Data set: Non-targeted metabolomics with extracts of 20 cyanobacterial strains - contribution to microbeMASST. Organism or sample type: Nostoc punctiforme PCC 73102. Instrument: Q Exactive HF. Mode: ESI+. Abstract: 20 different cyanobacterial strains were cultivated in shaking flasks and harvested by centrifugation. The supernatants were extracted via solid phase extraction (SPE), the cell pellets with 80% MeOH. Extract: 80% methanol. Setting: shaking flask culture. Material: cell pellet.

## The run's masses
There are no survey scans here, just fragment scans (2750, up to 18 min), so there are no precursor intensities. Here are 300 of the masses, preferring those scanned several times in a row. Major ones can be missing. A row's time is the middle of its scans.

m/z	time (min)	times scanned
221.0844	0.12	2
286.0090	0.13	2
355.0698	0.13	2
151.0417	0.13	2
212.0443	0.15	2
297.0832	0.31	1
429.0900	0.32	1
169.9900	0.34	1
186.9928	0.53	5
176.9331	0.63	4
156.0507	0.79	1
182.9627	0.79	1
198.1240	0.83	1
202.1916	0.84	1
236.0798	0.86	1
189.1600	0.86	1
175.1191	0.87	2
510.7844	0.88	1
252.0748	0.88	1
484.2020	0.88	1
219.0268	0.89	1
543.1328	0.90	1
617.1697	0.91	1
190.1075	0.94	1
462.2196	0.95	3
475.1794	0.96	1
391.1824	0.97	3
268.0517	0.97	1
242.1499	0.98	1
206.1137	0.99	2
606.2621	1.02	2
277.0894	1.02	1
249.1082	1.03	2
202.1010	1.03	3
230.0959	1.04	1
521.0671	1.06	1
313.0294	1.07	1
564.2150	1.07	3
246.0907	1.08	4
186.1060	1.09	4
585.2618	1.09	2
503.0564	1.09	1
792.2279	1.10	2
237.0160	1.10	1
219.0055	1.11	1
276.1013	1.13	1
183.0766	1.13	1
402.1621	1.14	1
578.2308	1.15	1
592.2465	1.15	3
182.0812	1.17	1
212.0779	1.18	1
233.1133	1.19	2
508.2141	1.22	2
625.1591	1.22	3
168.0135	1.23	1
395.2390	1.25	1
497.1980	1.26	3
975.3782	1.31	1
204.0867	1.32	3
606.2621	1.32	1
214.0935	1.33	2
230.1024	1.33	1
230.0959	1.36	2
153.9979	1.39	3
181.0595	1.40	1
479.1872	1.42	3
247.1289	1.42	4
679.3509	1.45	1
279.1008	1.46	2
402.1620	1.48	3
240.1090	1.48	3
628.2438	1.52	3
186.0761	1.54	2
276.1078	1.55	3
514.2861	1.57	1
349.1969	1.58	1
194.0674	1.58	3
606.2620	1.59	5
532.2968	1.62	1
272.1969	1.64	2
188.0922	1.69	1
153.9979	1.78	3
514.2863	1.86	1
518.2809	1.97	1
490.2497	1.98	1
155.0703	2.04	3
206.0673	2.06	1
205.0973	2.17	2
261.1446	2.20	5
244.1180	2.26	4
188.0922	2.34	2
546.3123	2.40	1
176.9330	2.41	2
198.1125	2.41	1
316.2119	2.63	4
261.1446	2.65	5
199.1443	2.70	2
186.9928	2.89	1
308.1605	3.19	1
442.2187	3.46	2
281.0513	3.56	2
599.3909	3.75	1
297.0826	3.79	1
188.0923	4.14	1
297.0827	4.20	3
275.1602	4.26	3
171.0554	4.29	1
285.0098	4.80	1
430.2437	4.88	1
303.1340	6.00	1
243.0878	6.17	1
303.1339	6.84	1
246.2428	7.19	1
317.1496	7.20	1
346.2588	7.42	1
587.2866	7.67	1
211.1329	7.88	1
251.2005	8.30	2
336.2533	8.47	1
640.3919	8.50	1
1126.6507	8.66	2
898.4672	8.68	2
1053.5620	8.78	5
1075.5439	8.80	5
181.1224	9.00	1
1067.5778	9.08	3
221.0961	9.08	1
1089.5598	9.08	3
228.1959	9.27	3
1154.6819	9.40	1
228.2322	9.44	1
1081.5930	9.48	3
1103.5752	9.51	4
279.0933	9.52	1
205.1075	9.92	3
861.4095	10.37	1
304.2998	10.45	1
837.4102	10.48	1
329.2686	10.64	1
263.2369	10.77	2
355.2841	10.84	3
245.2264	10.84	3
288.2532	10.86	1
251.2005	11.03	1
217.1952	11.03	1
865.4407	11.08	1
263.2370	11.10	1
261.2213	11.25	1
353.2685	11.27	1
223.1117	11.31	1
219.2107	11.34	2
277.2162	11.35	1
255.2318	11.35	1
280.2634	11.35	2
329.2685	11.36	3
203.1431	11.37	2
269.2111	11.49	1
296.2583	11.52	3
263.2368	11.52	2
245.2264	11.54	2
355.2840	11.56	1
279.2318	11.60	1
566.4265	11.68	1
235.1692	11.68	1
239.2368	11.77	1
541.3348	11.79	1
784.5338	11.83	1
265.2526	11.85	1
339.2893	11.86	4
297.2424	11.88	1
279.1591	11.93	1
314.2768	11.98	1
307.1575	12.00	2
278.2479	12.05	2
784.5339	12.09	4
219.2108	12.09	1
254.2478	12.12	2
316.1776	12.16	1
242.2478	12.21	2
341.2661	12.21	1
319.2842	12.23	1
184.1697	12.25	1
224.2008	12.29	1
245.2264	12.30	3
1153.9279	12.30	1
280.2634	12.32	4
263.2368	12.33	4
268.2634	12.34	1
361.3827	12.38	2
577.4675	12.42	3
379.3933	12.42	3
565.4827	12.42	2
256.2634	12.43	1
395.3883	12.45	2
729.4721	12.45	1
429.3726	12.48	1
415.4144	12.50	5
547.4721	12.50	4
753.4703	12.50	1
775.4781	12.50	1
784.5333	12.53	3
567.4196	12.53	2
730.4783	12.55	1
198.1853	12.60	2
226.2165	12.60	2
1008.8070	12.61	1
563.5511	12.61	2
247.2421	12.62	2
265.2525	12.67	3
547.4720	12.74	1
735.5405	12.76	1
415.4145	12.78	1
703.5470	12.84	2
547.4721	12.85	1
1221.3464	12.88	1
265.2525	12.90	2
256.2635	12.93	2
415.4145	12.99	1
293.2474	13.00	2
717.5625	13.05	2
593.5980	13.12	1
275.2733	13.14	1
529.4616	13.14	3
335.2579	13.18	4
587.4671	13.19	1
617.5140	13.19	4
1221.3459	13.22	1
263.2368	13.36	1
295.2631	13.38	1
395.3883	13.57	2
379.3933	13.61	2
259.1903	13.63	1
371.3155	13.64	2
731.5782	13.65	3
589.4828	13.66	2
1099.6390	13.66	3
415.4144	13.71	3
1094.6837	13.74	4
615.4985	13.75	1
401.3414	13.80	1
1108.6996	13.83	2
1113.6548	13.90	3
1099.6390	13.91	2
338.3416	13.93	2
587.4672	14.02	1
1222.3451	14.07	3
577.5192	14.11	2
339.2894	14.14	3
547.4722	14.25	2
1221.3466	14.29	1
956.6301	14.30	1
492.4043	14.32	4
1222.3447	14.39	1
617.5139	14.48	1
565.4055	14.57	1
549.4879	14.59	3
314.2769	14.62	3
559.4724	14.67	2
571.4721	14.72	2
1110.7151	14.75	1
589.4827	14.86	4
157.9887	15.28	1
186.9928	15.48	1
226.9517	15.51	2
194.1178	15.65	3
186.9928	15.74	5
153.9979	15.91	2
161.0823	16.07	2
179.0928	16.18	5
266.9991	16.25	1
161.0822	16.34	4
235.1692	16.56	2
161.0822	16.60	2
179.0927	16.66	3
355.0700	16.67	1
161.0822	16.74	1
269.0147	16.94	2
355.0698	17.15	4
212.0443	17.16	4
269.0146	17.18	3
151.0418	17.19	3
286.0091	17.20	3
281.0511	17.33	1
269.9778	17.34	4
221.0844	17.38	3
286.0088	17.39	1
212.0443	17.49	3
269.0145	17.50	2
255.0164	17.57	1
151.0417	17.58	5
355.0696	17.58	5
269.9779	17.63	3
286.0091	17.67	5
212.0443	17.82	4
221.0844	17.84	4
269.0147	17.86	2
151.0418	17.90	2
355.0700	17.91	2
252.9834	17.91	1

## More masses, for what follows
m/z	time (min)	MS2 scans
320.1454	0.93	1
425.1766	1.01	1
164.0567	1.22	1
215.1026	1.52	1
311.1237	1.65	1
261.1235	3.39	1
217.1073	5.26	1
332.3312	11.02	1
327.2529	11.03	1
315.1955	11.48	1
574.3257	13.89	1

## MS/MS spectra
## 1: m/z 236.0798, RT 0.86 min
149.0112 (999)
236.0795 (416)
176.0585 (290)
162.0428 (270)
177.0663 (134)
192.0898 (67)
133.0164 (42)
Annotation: Tentatively Hercynine, C[N+](C)(C)C(Cc1cnc[nH]1)C(=O)[O-] (C9H15N3O2, [M+K]+). (p = 0.61) Class: Carboxylic acids and derivatives. Another ion of the same compound would help confirm this.

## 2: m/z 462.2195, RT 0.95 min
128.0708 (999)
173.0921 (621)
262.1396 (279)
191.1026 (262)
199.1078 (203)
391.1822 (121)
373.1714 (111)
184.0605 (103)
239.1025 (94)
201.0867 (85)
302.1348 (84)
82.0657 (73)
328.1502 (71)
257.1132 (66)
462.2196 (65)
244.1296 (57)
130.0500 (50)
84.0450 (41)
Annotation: Tentatively Ala-gamma-Glu-meso-Dap-Ala, CC(N)C(=O)NC(CCC(=O)NC(CCCC(N)C(=O)O)C(=O)NC(C)C(=O)O)C(=O)O or a related isomer (C18H31N5O9, [M+H]+). (p = 0.63) Class: Carboxylic acids and derivatives.

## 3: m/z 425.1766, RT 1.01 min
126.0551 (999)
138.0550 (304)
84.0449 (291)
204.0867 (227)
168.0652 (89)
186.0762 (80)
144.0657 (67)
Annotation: Tentatively NAGOS-2, CC(=O)NC1C(O)OC(CO)C(OC2OC(CO)C(O)C(O)C2NC(C)=O)C1O or a related isomer (C16H28N2O11, [M+H]+). (p = 0.53).
Chance of each structure for C16H28N2O11 [M+H]+:
- NAGOS-2, CC(=O)NC1C(O)OC(CO)C(OC2OC(CO)C(O)C(O)C2NC(C)=O)C1O: 0.35
- GlcpNAc-(1->3)-GalpNAc, CC(=O)NC1C(OC2C(O)C(CO)OC(O)C2NC(C)=O)OC(CO)C(O)C1O: 0.20
- CC(=O)NC1C(O)OC(COC2OC(CO)C(O)C(O)C2NC(C)=O)C(O)C1O: 0.05
- alpha-GalpNAc-(1->3)-GalfNAc, CC(=O)NC1C(OC2C(NC(C)=O)C(O)OC2C(O)CO)OC(CO)C(O)C1O: 0.04
- none of these: 0.36

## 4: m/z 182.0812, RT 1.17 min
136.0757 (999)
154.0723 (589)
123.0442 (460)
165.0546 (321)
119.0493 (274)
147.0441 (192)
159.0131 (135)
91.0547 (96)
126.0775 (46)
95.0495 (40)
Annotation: Likely Tyrosine, NC(Cc1ccc(O)cc1)C(=O)O or a close isomer (C9H11NO3, [M+H]+). (p = 0.70). Class: Carboxylic acids and derivatives.
Chance of each structure for C9H11NO3 [M+H]+:
- Tyrosine, NC(Cc1ccc(O)cc1)C(=O)O: 0.44
- none of these: 0.56

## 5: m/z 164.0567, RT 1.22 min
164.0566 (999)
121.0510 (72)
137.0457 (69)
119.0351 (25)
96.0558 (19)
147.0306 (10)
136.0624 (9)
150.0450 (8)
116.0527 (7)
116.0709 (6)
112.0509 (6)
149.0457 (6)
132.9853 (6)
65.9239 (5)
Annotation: Likely Pterin, Nc1nc(O)c2nccnc2n1 (C6H5N5O, [M+H]+). (p = 0.81).
Chance of each structure for C6H5N5O [M+H]+:
- Pterin, Nc1nc(O)c2nccnc2n1: 0.81
- none of these: 0.19

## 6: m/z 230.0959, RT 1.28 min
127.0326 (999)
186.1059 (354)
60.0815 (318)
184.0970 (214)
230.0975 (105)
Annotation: Level 2: Ergothioneine | C9H15N3O2S | [M+H]+ | C[N+](C)(C)C(Cc1c[nH]c(=S)[nH]1)C(=O)[O-]

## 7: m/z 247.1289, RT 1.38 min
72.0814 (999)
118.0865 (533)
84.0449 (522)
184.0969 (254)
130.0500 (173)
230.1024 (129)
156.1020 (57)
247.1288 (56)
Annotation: Likely gamma-glutamylvaline, CC(C)C(NC(=O)CCC(N)C(=O)O)C(=O)O (C10H18N2O5, [M+H]+). (p = 0.71).
Chance of each structure for C10H18N2O5 [M+H]+:
- gamma-glutamylvaline, CC(C)C(NC(=O)CCC(N)C(=O)O)C(=O)O: 0.71
- 2-amino-5-[[(1S)-1-carboxybutyl]amino]-5-oxopentanoic acid, CCCC(NC(=O)CCC(N)C(=O)O)C(=O)O: 0.04
- none of these: 0.25

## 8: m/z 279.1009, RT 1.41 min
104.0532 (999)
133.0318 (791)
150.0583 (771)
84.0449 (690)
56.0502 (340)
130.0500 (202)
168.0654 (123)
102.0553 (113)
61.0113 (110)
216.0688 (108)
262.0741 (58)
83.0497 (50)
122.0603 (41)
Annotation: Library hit: gamma-Glutamylmethionine; C10H18N2O5S; [M+H]+; CSCCC(N=C(O)CCC(N)C(=O)O)C(=O)O.

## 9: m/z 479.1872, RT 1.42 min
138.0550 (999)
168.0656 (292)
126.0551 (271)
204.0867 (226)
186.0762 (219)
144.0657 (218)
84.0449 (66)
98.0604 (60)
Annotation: Likely (NAG)(NAM)-None, CC(=O)NC1C(OC2C(CO)OC(O)C(NC(C)=O)C2OC(C)C(=O)O)OC(CO)C(O)C1O or a close isomer (C19H32N2O13, [M+H-H2O]+). (p = 0.82). Class: Organooxygen compounds.
Chance of each structure:
- (NAG)(NAM)-None, CC(=O)NC1C(OC2C(CO)OC(O)C(NC(C)=O)C2OC(C)C(=O)O)OC(CO)C(O)C1O as [M+H-H2O]+: 0.48
- (NAG)(anNAM)-None, CC(=O)NC1C(OC2C3COC(O3)C(NC(C)=O)C2OC(C)C(=O)O)OC(CO)C(O)C1O as [M+H]+: 0.07
- beta-MurNAc-(1->4)-GlcpNAc, CC(=O)NC1C(O)OC(CO)C(OC2OC(CO)C(O)C(OC(C)C(=O)O)C2NC(C)=O)C1O as [M+H-H2O]+: 0.07
- CC(=O)NC1C(OC(=O)C(C)OC2C(O)C(CO)OC(O)C2NC(C)=O)OC(CO)C(O)C1O as [M+H-H2O]+: 0.03
- none of these: 0.35

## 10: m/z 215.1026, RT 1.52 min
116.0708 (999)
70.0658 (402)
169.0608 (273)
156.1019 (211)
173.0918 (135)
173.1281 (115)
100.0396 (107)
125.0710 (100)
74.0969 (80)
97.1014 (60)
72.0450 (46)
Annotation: Likely 1-(2-acetamidoacetyl)pyrrolidine-2-carboxylic acid, CC(=O)NCC(=O)N1CCCC1C(=O)O or a close isomer (C9H14N2O4, [M+H]+). (p = 0.73)

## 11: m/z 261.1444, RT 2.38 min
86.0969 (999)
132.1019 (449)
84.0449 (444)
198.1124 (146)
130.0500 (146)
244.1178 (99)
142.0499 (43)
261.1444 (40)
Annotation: gamma-Glutamylleucine, C11H20N2O5, [M+H]+, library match (level 2). SMILES CC(C)CC(NC(=O)CCC(N)C(=O)O)C(=O)O A positional isomer or stereoisomer could give the same spectrum.

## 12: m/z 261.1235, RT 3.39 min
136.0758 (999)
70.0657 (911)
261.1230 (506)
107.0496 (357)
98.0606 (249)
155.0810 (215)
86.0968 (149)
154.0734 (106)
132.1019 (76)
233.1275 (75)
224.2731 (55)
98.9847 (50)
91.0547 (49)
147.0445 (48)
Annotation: Level 2: cyclo(tyrosyl-prolyl) | C14H16N2O3 | [M+H]+ | O=C1C(Cc2ccc(O)cc2)N=C(O)C2CCCN12

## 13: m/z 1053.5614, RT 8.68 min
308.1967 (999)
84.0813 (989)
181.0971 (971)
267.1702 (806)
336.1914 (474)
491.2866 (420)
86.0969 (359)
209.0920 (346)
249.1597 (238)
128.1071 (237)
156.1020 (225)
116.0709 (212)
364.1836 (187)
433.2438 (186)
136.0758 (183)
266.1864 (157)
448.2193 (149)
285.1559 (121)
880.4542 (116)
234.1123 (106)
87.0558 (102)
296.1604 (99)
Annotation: Tentatively Nostopeptolide 1052, CCC(C)C(NC(C)=O)C(=O)NC1COC(=O)C2CCCN2C(=O)C(Cc2ccc(O)cc2)NC(=O)C(CC(N)=O)NC(=O)CNC(=O)C(CC(C)C)NC(=O)CC(=O)C(CC(C)C)NC(=O)C2CC(C)CN2C1=O or a related isomer (C51H76N10O14, [M+H]+). (p = 0.50).
Chance of each structure for C51H76N10O14 [M+H]+:
- Nostopeptolide 1052, CCC(C)C(NC(C)=O)C(=O)NC1COC(=O)C2CCCN2C(=O)C(Cc2ccc(O)cc2)NC(=O)C(CC(N)=O)NC(=O)CNC(=O)C(CC(C)C)NC(=O)CC(=O)C(CC(C)C)NC(=O)C2CC(C)CN2C1=O: 0.12
- none of these: 0.88

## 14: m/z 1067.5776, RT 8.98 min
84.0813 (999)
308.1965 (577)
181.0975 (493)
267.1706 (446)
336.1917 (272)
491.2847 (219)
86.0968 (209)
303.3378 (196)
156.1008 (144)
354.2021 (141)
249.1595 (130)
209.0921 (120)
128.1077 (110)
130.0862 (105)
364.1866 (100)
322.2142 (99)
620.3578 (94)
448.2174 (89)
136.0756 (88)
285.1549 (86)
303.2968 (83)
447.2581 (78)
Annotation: Tentatively Nostopeptolide A2, CCCC(=O)NC(C(=O)NC1COC(=O)C2CCCN2C(=O)C(Cc2ccc(O)cc2)NC(=O)C(CC(N)=O)NC(=O)CNC(=O)C(CC(C)C)NC(=O)CC(=O)C(CC(C)C)NC(=O)C2CC(C)CN2C1=O)C(C)C or a related isomer (C52H78N10O14, [M+H]+). (p = 0.51)

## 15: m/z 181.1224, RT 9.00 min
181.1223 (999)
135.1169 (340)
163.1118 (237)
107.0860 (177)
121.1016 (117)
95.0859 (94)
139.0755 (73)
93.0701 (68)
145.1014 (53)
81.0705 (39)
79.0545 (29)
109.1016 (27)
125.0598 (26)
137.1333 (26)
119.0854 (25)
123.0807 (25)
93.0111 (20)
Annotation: Dihydroactinidiolide, C11H16O2, [M+H]+, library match (level 2). SMILES CC1(C)CCCC2(C)OC(=O)C=C12

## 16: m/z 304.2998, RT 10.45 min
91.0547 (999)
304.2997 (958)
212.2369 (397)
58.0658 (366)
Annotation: Benzododecinium, CCCCCCCCCCCC[N+](C)(C)Cc1ccccc1 or a close isomer (C21H38N, [M]+). (p = 0.97) Class: Benzene and substituted derivatives.

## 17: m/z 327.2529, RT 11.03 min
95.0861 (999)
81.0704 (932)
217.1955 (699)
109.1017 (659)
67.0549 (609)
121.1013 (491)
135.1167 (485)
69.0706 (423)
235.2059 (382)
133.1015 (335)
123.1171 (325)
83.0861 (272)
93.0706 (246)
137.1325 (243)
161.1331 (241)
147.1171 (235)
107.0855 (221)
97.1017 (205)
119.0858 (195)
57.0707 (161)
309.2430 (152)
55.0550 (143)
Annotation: Tentatively the lipid MG 16:2 (C19H34O4, [M+H]+). (p = 0.68)

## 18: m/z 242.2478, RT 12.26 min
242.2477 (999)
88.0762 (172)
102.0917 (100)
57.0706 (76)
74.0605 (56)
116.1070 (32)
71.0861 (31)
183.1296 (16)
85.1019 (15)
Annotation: Tentatively Pentadecanamide, CCCCCCCCCCCCCCC(N)=O or a related isomer (C15H31NO, [M+H]+). (p = 0.53). Class: Fatty Acyls.
Chance of each structure for C15H31NO [M+H]+:
- Pentadecanamide, CCCCCCCCCCCCCCC(N)=O: 0.29
- none of these: 0.71

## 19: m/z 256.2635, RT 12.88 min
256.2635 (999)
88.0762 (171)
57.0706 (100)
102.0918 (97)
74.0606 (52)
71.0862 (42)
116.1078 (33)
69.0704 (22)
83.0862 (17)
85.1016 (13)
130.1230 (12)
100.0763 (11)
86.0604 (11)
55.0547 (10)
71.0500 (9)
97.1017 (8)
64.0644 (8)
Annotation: Likely Palmitamide, CCCCCCCCCCCCCCCC(N)=O or a close isomer (C16H33NO, [M+H]+). (p = 0.88)

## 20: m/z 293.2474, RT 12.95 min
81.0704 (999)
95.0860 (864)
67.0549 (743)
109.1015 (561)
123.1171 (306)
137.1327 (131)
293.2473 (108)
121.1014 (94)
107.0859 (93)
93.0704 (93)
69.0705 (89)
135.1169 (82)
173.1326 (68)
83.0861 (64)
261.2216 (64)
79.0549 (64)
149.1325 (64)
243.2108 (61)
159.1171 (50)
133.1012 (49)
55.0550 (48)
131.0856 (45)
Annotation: Tentatively the lipid FA 18:3 methyl ester (C19H32O2, [M+H]+). (p = 0.84)

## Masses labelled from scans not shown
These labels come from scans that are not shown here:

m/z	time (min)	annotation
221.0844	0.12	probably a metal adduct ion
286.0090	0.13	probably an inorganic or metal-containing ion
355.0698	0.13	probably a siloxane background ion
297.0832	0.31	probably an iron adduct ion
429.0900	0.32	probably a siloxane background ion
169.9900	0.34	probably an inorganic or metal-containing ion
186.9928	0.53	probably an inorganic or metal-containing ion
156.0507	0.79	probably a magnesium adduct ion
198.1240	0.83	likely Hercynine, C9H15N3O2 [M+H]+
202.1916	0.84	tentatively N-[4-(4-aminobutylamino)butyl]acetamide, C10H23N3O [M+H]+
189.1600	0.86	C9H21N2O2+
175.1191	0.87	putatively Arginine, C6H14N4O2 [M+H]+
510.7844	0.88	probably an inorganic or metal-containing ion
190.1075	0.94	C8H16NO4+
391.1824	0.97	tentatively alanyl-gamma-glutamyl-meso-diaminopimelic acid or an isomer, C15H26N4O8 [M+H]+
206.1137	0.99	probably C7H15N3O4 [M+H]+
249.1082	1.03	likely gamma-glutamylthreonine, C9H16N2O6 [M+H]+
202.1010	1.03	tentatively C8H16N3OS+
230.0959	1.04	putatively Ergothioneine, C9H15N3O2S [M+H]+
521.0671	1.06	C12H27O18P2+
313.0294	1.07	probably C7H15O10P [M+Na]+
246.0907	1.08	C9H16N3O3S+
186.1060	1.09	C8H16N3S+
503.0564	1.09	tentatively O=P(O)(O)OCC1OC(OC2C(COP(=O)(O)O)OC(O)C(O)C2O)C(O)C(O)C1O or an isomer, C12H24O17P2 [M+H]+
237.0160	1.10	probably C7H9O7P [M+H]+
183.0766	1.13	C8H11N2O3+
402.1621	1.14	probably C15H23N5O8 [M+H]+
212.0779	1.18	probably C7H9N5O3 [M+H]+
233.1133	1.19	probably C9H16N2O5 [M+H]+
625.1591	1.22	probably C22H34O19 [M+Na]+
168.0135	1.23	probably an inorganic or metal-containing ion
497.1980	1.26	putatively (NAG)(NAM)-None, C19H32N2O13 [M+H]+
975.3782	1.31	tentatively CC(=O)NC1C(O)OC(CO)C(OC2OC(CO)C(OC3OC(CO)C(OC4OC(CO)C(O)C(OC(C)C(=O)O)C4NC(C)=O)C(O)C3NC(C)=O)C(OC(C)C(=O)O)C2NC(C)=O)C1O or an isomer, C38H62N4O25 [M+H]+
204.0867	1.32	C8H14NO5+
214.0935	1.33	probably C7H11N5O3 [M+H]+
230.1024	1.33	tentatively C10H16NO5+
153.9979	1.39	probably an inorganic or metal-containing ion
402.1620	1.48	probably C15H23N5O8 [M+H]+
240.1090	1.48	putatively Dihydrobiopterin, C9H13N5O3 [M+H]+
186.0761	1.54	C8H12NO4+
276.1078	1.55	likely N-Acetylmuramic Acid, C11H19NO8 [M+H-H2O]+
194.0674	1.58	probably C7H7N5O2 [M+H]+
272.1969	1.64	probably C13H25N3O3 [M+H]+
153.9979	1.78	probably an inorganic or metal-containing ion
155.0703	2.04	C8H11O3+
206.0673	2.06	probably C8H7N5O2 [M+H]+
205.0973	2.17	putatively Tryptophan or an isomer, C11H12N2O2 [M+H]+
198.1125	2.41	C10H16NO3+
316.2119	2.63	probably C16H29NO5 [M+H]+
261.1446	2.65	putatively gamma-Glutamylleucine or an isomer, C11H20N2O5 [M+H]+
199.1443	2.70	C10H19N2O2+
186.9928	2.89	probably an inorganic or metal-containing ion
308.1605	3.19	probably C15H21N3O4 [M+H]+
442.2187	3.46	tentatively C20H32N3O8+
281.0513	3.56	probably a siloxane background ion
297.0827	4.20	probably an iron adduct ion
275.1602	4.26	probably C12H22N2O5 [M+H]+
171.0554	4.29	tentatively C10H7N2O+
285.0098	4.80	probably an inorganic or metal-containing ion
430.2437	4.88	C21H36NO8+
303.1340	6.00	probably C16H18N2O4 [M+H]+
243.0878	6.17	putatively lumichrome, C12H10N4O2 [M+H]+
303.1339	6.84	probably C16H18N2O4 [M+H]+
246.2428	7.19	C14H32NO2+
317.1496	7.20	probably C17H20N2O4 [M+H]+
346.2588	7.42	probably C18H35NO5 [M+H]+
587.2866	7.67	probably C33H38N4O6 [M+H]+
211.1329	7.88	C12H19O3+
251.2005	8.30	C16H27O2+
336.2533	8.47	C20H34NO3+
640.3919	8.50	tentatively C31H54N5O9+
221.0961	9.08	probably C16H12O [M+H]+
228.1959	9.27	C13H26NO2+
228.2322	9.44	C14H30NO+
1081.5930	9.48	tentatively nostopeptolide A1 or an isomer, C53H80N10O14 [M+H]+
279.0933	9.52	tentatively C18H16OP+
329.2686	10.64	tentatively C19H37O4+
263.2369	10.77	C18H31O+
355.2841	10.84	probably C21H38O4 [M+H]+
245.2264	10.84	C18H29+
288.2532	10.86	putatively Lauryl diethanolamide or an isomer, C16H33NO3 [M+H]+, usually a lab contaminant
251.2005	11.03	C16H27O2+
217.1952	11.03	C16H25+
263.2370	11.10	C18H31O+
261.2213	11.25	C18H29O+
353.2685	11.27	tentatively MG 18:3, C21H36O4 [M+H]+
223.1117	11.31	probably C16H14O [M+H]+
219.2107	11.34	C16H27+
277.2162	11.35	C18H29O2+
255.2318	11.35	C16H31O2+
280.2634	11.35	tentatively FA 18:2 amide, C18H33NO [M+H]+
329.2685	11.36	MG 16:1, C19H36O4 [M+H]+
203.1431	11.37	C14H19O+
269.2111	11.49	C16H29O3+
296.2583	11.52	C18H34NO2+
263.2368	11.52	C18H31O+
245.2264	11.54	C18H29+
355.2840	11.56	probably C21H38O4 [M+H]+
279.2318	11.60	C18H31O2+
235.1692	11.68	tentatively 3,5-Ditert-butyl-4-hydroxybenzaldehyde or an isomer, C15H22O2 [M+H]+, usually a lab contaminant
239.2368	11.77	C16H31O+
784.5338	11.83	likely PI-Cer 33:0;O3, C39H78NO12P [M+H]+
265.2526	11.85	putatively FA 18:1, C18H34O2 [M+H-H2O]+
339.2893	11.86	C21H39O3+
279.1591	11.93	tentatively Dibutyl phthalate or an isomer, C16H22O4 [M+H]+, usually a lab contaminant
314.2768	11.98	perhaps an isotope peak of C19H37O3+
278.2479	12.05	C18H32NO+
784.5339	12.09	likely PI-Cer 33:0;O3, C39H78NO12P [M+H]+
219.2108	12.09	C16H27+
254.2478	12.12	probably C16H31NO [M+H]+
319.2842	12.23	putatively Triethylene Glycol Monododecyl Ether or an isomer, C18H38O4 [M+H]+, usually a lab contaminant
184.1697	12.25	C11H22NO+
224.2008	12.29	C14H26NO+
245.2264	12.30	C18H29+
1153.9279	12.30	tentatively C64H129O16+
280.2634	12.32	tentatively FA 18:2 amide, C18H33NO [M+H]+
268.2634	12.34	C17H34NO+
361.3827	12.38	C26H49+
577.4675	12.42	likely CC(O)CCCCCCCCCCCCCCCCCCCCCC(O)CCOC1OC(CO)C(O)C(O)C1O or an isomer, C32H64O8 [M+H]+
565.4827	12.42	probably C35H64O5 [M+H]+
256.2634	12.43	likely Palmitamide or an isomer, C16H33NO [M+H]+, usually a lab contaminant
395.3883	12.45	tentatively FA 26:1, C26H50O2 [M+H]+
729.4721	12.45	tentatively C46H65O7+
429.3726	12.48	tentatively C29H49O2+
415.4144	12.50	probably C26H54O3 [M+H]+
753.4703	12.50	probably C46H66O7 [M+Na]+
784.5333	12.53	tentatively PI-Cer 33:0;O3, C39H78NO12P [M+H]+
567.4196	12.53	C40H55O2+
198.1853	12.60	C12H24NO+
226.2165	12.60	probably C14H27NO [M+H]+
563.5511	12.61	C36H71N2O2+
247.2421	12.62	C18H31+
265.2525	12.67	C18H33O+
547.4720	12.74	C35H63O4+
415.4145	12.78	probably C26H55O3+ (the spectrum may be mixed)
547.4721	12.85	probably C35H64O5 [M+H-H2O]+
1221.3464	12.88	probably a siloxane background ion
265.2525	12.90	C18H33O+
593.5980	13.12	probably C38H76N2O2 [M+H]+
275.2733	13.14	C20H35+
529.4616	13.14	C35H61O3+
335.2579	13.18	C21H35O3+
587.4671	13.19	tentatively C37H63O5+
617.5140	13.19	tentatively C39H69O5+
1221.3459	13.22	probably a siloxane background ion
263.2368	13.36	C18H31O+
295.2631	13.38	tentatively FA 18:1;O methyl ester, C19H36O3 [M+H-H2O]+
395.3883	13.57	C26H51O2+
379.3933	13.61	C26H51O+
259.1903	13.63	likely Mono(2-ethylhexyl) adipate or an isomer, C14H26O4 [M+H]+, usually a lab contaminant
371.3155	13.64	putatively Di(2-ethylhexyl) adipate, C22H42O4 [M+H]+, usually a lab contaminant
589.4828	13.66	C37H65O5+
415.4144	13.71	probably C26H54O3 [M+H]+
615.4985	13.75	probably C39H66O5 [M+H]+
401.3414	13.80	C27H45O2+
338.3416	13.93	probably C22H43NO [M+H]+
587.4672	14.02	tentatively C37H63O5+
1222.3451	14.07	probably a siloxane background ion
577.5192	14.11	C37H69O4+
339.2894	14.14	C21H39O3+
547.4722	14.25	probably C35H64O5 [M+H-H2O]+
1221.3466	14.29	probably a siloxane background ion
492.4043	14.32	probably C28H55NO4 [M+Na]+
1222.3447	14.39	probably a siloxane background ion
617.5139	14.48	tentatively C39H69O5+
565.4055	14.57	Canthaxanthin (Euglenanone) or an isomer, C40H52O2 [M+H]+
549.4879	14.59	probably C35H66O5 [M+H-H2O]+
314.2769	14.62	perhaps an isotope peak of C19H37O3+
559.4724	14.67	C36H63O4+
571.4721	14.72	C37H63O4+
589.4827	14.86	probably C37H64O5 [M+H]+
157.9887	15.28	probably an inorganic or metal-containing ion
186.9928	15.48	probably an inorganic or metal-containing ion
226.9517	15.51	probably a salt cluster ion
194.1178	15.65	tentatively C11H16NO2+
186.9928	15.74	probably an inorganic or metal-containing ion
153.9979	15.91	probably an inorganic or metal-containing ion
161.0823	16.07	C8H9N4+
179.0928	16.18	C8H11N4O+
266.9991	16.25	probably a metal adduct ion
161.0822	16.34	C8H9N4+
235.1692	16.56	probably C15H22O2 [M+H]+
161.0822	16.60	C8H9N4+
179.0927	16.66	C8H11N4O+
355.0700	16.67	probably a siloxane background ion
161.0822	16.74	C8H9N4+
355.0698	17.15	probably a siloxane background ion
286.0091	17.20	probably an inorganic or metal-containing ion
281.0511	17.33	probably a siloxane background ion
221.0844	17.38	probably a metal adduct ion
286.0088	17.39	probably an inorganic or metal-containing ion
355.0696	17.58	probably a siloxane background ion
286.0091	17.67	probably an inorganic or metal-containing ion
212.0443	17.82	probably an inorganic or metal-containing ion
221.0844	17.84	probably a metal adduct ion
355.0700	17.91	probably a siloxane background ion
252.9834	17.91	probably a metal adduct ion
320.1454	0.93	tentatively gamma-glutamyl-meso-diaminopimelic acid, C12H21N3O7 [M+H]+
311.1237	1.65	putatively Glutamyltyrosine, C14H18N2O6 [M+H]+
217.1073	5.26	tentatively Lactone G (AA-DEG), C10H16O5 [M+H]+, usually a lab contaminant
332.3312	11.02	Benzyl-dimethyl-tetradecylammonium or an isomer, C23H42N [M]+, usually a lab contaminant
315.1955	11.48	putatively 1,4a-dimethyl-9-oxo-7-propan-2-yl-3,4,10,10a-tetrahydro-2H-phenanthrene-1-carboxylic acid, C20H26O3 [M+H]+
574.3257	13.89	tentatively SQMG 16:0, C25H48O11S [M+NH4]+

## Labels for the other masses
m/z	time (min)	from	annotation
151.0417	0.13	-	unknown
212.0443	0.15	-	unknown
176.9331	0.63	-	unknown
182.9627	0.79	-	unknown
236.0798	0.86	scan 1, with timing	probably [M+K]+ of the molecule that gives 198.1240 (likely Hercynine)
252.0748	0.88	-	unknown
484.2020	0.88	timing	probably [M+Na]+ of the molecule that gives 462.2196 (tentatively Ala-gamma-Glu-meso-Dap-Ala or an isomer)
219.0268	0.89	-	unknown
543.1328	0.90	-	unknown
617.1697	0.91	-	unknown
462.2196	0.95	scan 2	tentatively Ala-gamma-Glu-meso-Dap-Ala or an isomer, C18H31N5O9 [M+H]+
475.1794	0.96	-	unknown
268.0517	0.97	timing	probably [M+K]+ of the molecule that gives 230.0959 (putatively Ergothioneine)
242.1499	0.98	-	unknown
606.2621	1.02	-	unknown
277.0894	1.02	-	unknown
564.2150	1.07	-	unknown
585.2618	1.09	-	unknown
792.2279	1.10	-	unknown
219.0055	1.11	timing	probably [M+H-H2O]+ of the molecule that gives 237.0160 (C7H9O7P)
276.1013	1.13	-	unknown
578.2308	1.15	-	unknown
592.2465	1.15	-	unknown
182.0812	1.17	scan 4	likely Tyrosine or an isomer, C9H11NO3 [M+H]+
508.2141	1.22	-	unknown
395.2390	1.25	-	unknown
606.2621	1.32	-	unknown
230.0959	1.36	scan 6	putatively Ergothioneine, C9H15N3O2S [M+H]+
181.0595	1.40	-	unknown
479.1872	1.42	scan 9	likely (NAG)(NAM)-None or an isomer, C19H32N2O13 [M+H-H2O]+
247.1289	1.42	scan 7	likely gamma-glutamylvaline, C10H18N2O5 [M+H]+
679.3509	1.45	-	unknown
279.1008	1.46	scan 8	putatively gamma-Glutamylmethionine, C10H18N2O5S [M+H]+
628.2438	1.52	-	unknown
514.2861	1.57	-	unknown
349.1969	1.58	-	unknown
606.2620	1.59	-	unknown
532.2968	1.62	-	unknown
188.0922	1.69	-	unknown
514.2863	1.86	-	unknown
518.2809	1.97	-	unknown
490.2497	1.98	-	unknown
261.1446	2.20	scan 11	putatively gamma-Glutamylleucine or an isomer, C11H20N2O5 [M+H]+
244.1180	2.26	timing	probably [M+H-NH3]+ of the molecule that gives 261.1446 (putatively gamma-Glutamylleucine or an isomer)
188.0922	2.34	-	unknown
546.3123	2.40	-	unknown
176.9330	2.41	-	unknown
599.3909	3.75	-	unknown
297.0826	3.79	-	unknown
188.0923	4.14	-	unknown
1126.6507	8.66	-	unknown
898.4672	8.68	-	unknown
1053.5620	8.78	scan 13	tentatively Nostopeptolide 1052 or an isomer, C51H76N10O14 [M+H]+
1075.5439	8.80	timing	probably [M+Na]+ of the molecule that gives 1053.5620 (tentatively Nostopeptolide 1052 or an isomer)
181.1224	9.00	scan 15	putatively Dihydroactinidiolide, C11H16O2 [M+H]+
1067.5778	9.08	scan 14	tentatively Nostopeptolide A2 or an isomer, C52H78N10O14 [M+H]+
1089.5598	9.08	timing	probably [M+Na]+ of the molecule that gives 1067.5778 (tentatively Nostopeptolide A2 or an isomer)
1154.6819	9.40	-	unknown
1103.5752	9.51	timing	probably [M+Na]+ of the molecule that gives 1081.5930 (tentatively nostopeptolide A1 or an isomer)
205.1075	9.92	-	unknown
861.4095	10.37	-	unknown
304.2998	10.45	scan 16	Benzododecinium or an isomer, C21H38N [M]+, usually a lab contaminant
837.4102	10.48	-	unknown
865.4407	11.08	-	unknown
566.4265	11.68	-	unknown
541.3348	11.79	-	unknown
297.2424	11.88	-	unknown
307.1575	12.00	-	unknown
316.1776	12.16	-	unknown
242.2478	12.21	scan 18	tentatively Pentadecanamide or an isomer, C15H31NO [M+H]+
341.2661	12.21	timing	probably [M+Na]+ of the molecule that gives 319.2842 (putatively Triethylene Glycol Monododecyl Ether or an isomer), usually a lab contaminant
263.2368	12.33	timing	probably [M+H-NH3]+ of the molecule that gives 280.2634 (tentatively FA 18:2 amide)
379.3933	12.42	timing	probably [M+H-2H2O]+ of the molecule that gives 415.4144 (C26H54O3)
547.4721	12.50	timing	probably [M+H-H2O]+ of the molecule that gives 565.4827 (C35H64O5)
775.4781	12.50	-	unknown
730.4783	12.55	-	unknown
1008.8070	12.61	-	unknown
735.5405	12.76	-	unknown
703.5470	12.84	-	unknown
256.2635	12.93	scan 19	likely Palmitamide or an isomer, C16H33NO [M+H]+, usually a lab contaminant
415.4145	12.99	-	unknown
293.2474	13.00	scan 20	tentatively FA 18:3 methyl ester, C19H32O2 [M+H]+
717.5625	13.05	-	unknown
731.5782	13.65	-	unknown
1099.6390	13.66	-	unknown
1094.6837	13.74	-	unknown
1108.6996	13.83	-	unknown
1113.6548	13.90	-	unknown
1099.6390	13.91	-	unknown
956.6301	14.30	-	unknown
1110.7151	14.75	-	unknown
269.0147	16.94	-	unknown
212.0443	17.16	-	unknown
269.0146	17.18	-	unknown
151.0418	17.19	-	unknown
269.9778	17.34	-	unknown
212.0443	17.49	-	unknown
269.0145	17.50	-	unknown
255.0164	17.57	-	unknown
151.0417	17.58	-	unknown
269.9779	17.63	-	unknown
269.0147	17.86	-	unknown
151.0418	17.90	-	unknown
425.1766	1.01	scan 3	tentatively NAGOS-2 or an isomer, C16H28N2O11 [M+H]+
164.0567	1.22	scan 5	likely Pterin, C6H5N5O [M+H]+
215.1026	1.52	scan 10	likely 1-(2-acetamidoacetyl)pyrrolidine-2-carboxylic acid or an isomer, C9H14N2O4 [M+H]+
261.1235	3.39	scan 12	putatively cyclo(tyrosyl-prolyl), C14H16N2O3 [M+H]+
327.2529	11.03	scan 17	tentatively MG 16:2, C19H34O4 [M+H]+

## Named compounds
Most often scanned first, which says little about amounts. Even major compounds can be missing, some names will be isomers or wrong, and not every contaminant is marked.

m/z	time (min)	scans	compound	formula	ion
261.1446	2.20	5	putatively gamma-Glutamylleucine or an isomer	C11H20N2O5	[M+H]+
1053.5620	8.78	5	tentatively Nostopeptolide 1052 or an isomer	C51H76N10O14	[M+H]+
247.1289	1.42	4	likely gamma-glutamylvaline	C10H18N2O5	[M+H]+
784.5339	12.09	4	likely PI-Cer 33:0;O3	C39H78NO12P	[M+H]+
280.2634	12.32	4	tentatively FA 18:2 amide	C18H33NO	[M+H]+
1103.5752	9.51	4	tentatively nostopeptolide A1 or an isomer	C53H80N10O14	probably [M+Na]+
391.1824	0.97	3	tentatively alanyl-gamma-glutamyl-meso-diaminopimelic acid or an isomer	C15H26N4O8	[M+H]+
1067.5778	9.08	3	tentatively Nostopeptolide A2 or an isomer	C52H78N10O14	[M+H]+
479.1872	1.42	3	likely (NAG)(NAM)-None or an isomer	C19H32N2O13	[M+H-H2O]+
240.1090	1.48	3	putatively Dihydrobiopterin	C9H13N5O3	[M+H]+
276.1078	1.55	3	likely N-Acetylmuramic Acid	C11H19NO8	[M+H-H2O]+
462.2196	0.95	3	tentatively Ala-gamma-Glu-meso-Dap-Ala or an isomer	C18H31N5O9	[M+H]+
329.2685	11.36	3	MG 16:1	C19H36O4	[M+H]+
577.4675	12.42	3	likely CC(O)CCCCCCCCCCCCCCCCCCCCCC(O)CCOC1OC(CO)C(O)C(O)C1O or an isomer	C32H64O8	[M+H]+
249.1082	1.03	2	likely gamma-glutamylthreonine	C9H16N2O6	[M+H]+
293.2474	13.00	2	tentatively FA 18:3 methyl ester	C19H32O2	[M+H]+
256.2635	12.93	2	likely Palmitamide or an isomer, usually a lab contaminant	C16H33NO	[M+H]+
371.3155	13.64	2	putatively Di(2-ethylhexyl) adipate, usually a lab contaminant	C22H42O4	[M+H]+
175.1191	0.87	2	putatively Arginine	C6H14N4O2	[M+H]+
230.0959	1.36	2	putatively Ergothioneine	C9H15N3O2S	[M+H]+
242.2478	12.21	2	tentatively Pentadecanamide or an isomer	C15H31NO	[M+H]+
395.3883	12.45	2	tentatively FA 26:1	C26H50O2	[M+H]+
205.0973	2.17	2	putatively Tryptophan or an isomer	C11H12N2O2	[M+H]+
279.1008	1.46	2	putatively gamma-Glutamylmethionine	C10H18N2O5S	[M+H]+
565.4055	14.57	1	Canthaxanthin (Euglenanone) or an isomer	C40H52O2	[M+H]+
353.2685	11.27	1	tentatively MG 18:3	C21H36O4	[M+H]+
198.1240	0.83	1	likely Hercynine	C9H15N3O2	[M+H]+
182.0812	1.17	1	likely Tyrosine or an isomer	C9H11NO3	[M+H]+
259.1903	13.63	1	likely Mono(2-ethylhexyl) adipate or an isomer, usually a lab contaminant	C14H26O4	[M+H]+
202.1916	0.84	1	tentatively N-[4-(4-aminobutylamino)butyl]acetamide	C10H23N3O	[M+H]+
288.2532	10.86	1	putatively Lauryl diethanolamide or an isomer, usually a lab contaminant	C16H33NO3	[M+H]+
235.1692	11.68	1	tentatively 3,5-Ditert-butyl-4-hydroxybenzaldehyde or an isomer, usually a lab contaminant	C15H22O2	[M+H]+
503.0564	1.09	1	tentatively O=P(O)(O)OCC1OC(OC2C(COP(=O)(O)O)OC(O)C(O)C2O)C(O)C(O)C1O or an isomer	C12H24O17P2	[M+H]+
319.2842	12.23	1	putatively Triethylene Glycol Monododecyl Ether or an isomer, usually a lab contaminant	C18H38O4	[M+H]+
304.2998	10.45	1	Benzododecinium or an isomer, usually a lab contaminant	C21H38N	[M]+
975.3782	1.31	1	tentatively CC(=O)NC1C(O)OC(CO)C(OC2OC(CO)C(OC3OC(CO)C(OC4OC(CO)C(O)C(OC(C)C(=O)O)C4NC(C)=O)C(O)C3NC(C)=O)C(OC(C)C(=O)O)C2NC(C)=O)C1O or an isomer	C38H62N4O25	[M+H]+
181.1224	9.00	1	putatively Dihydroactinidiolide	C11H16O2	[M+H]+
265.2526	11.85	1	putatively FA 18:1	C18H34O2	[M+H-H2O]+
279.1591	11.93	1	tentatively Dibutyl phthalate or an isomer, usually a lab contaminant	C16H22O4	[M+H]+
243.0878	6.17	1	putatively lumichrome	C12H10N4O2	[M+H]+
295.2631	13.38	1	tentatively FA 18:1;O methyl ester	C19H36O3	[M+H-H2O]+
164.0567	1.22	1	likely Pterin	C6H5N5O	[M+H]+
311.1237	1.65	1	putatively Glutamyltyrosine	C14H18N2O6	[M+H]+
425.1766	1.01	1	tentatively NAGOS-2 or an isomer	C16H28N2O11	[M+H]+
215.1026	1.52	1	likely 1-(2-acetamidoacetyl)pyrrolidine-2-carboxylic acid or an isomer	C9H14N2O4	[M+H]+
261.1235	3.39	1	putatively cyclo(tyrosyl-prolyl)	C14H16N2O3	[M+H]+
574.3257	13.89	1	tentatively SQMG 16:0	C25H48O11S	[M+NH4]+
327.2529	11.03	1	tentatively MG 16:2	C19H34O4	[M+H]+
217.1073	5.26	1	tentatively Lactone G (AA-DEG), usually a lab contaminant	C10H16O5	[M+H]+
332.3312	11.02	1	Benzyl-dimethyl-tetradecylammonium or an isomer, usually a lab contaminant	C23H42N	[M]+
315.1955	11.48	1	putatively 1,4a-dimethyl-9-oxo-7-propan-2-yl-3,4,10,10a-tetrahydro-2H-phenanthrene-1-carboxylic acid	C20H26O3	[M+H]+
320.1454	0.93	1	tentatively gamma-glutamyl-meso-diaminopimelic acid	C12H21N3O7	[M+H]+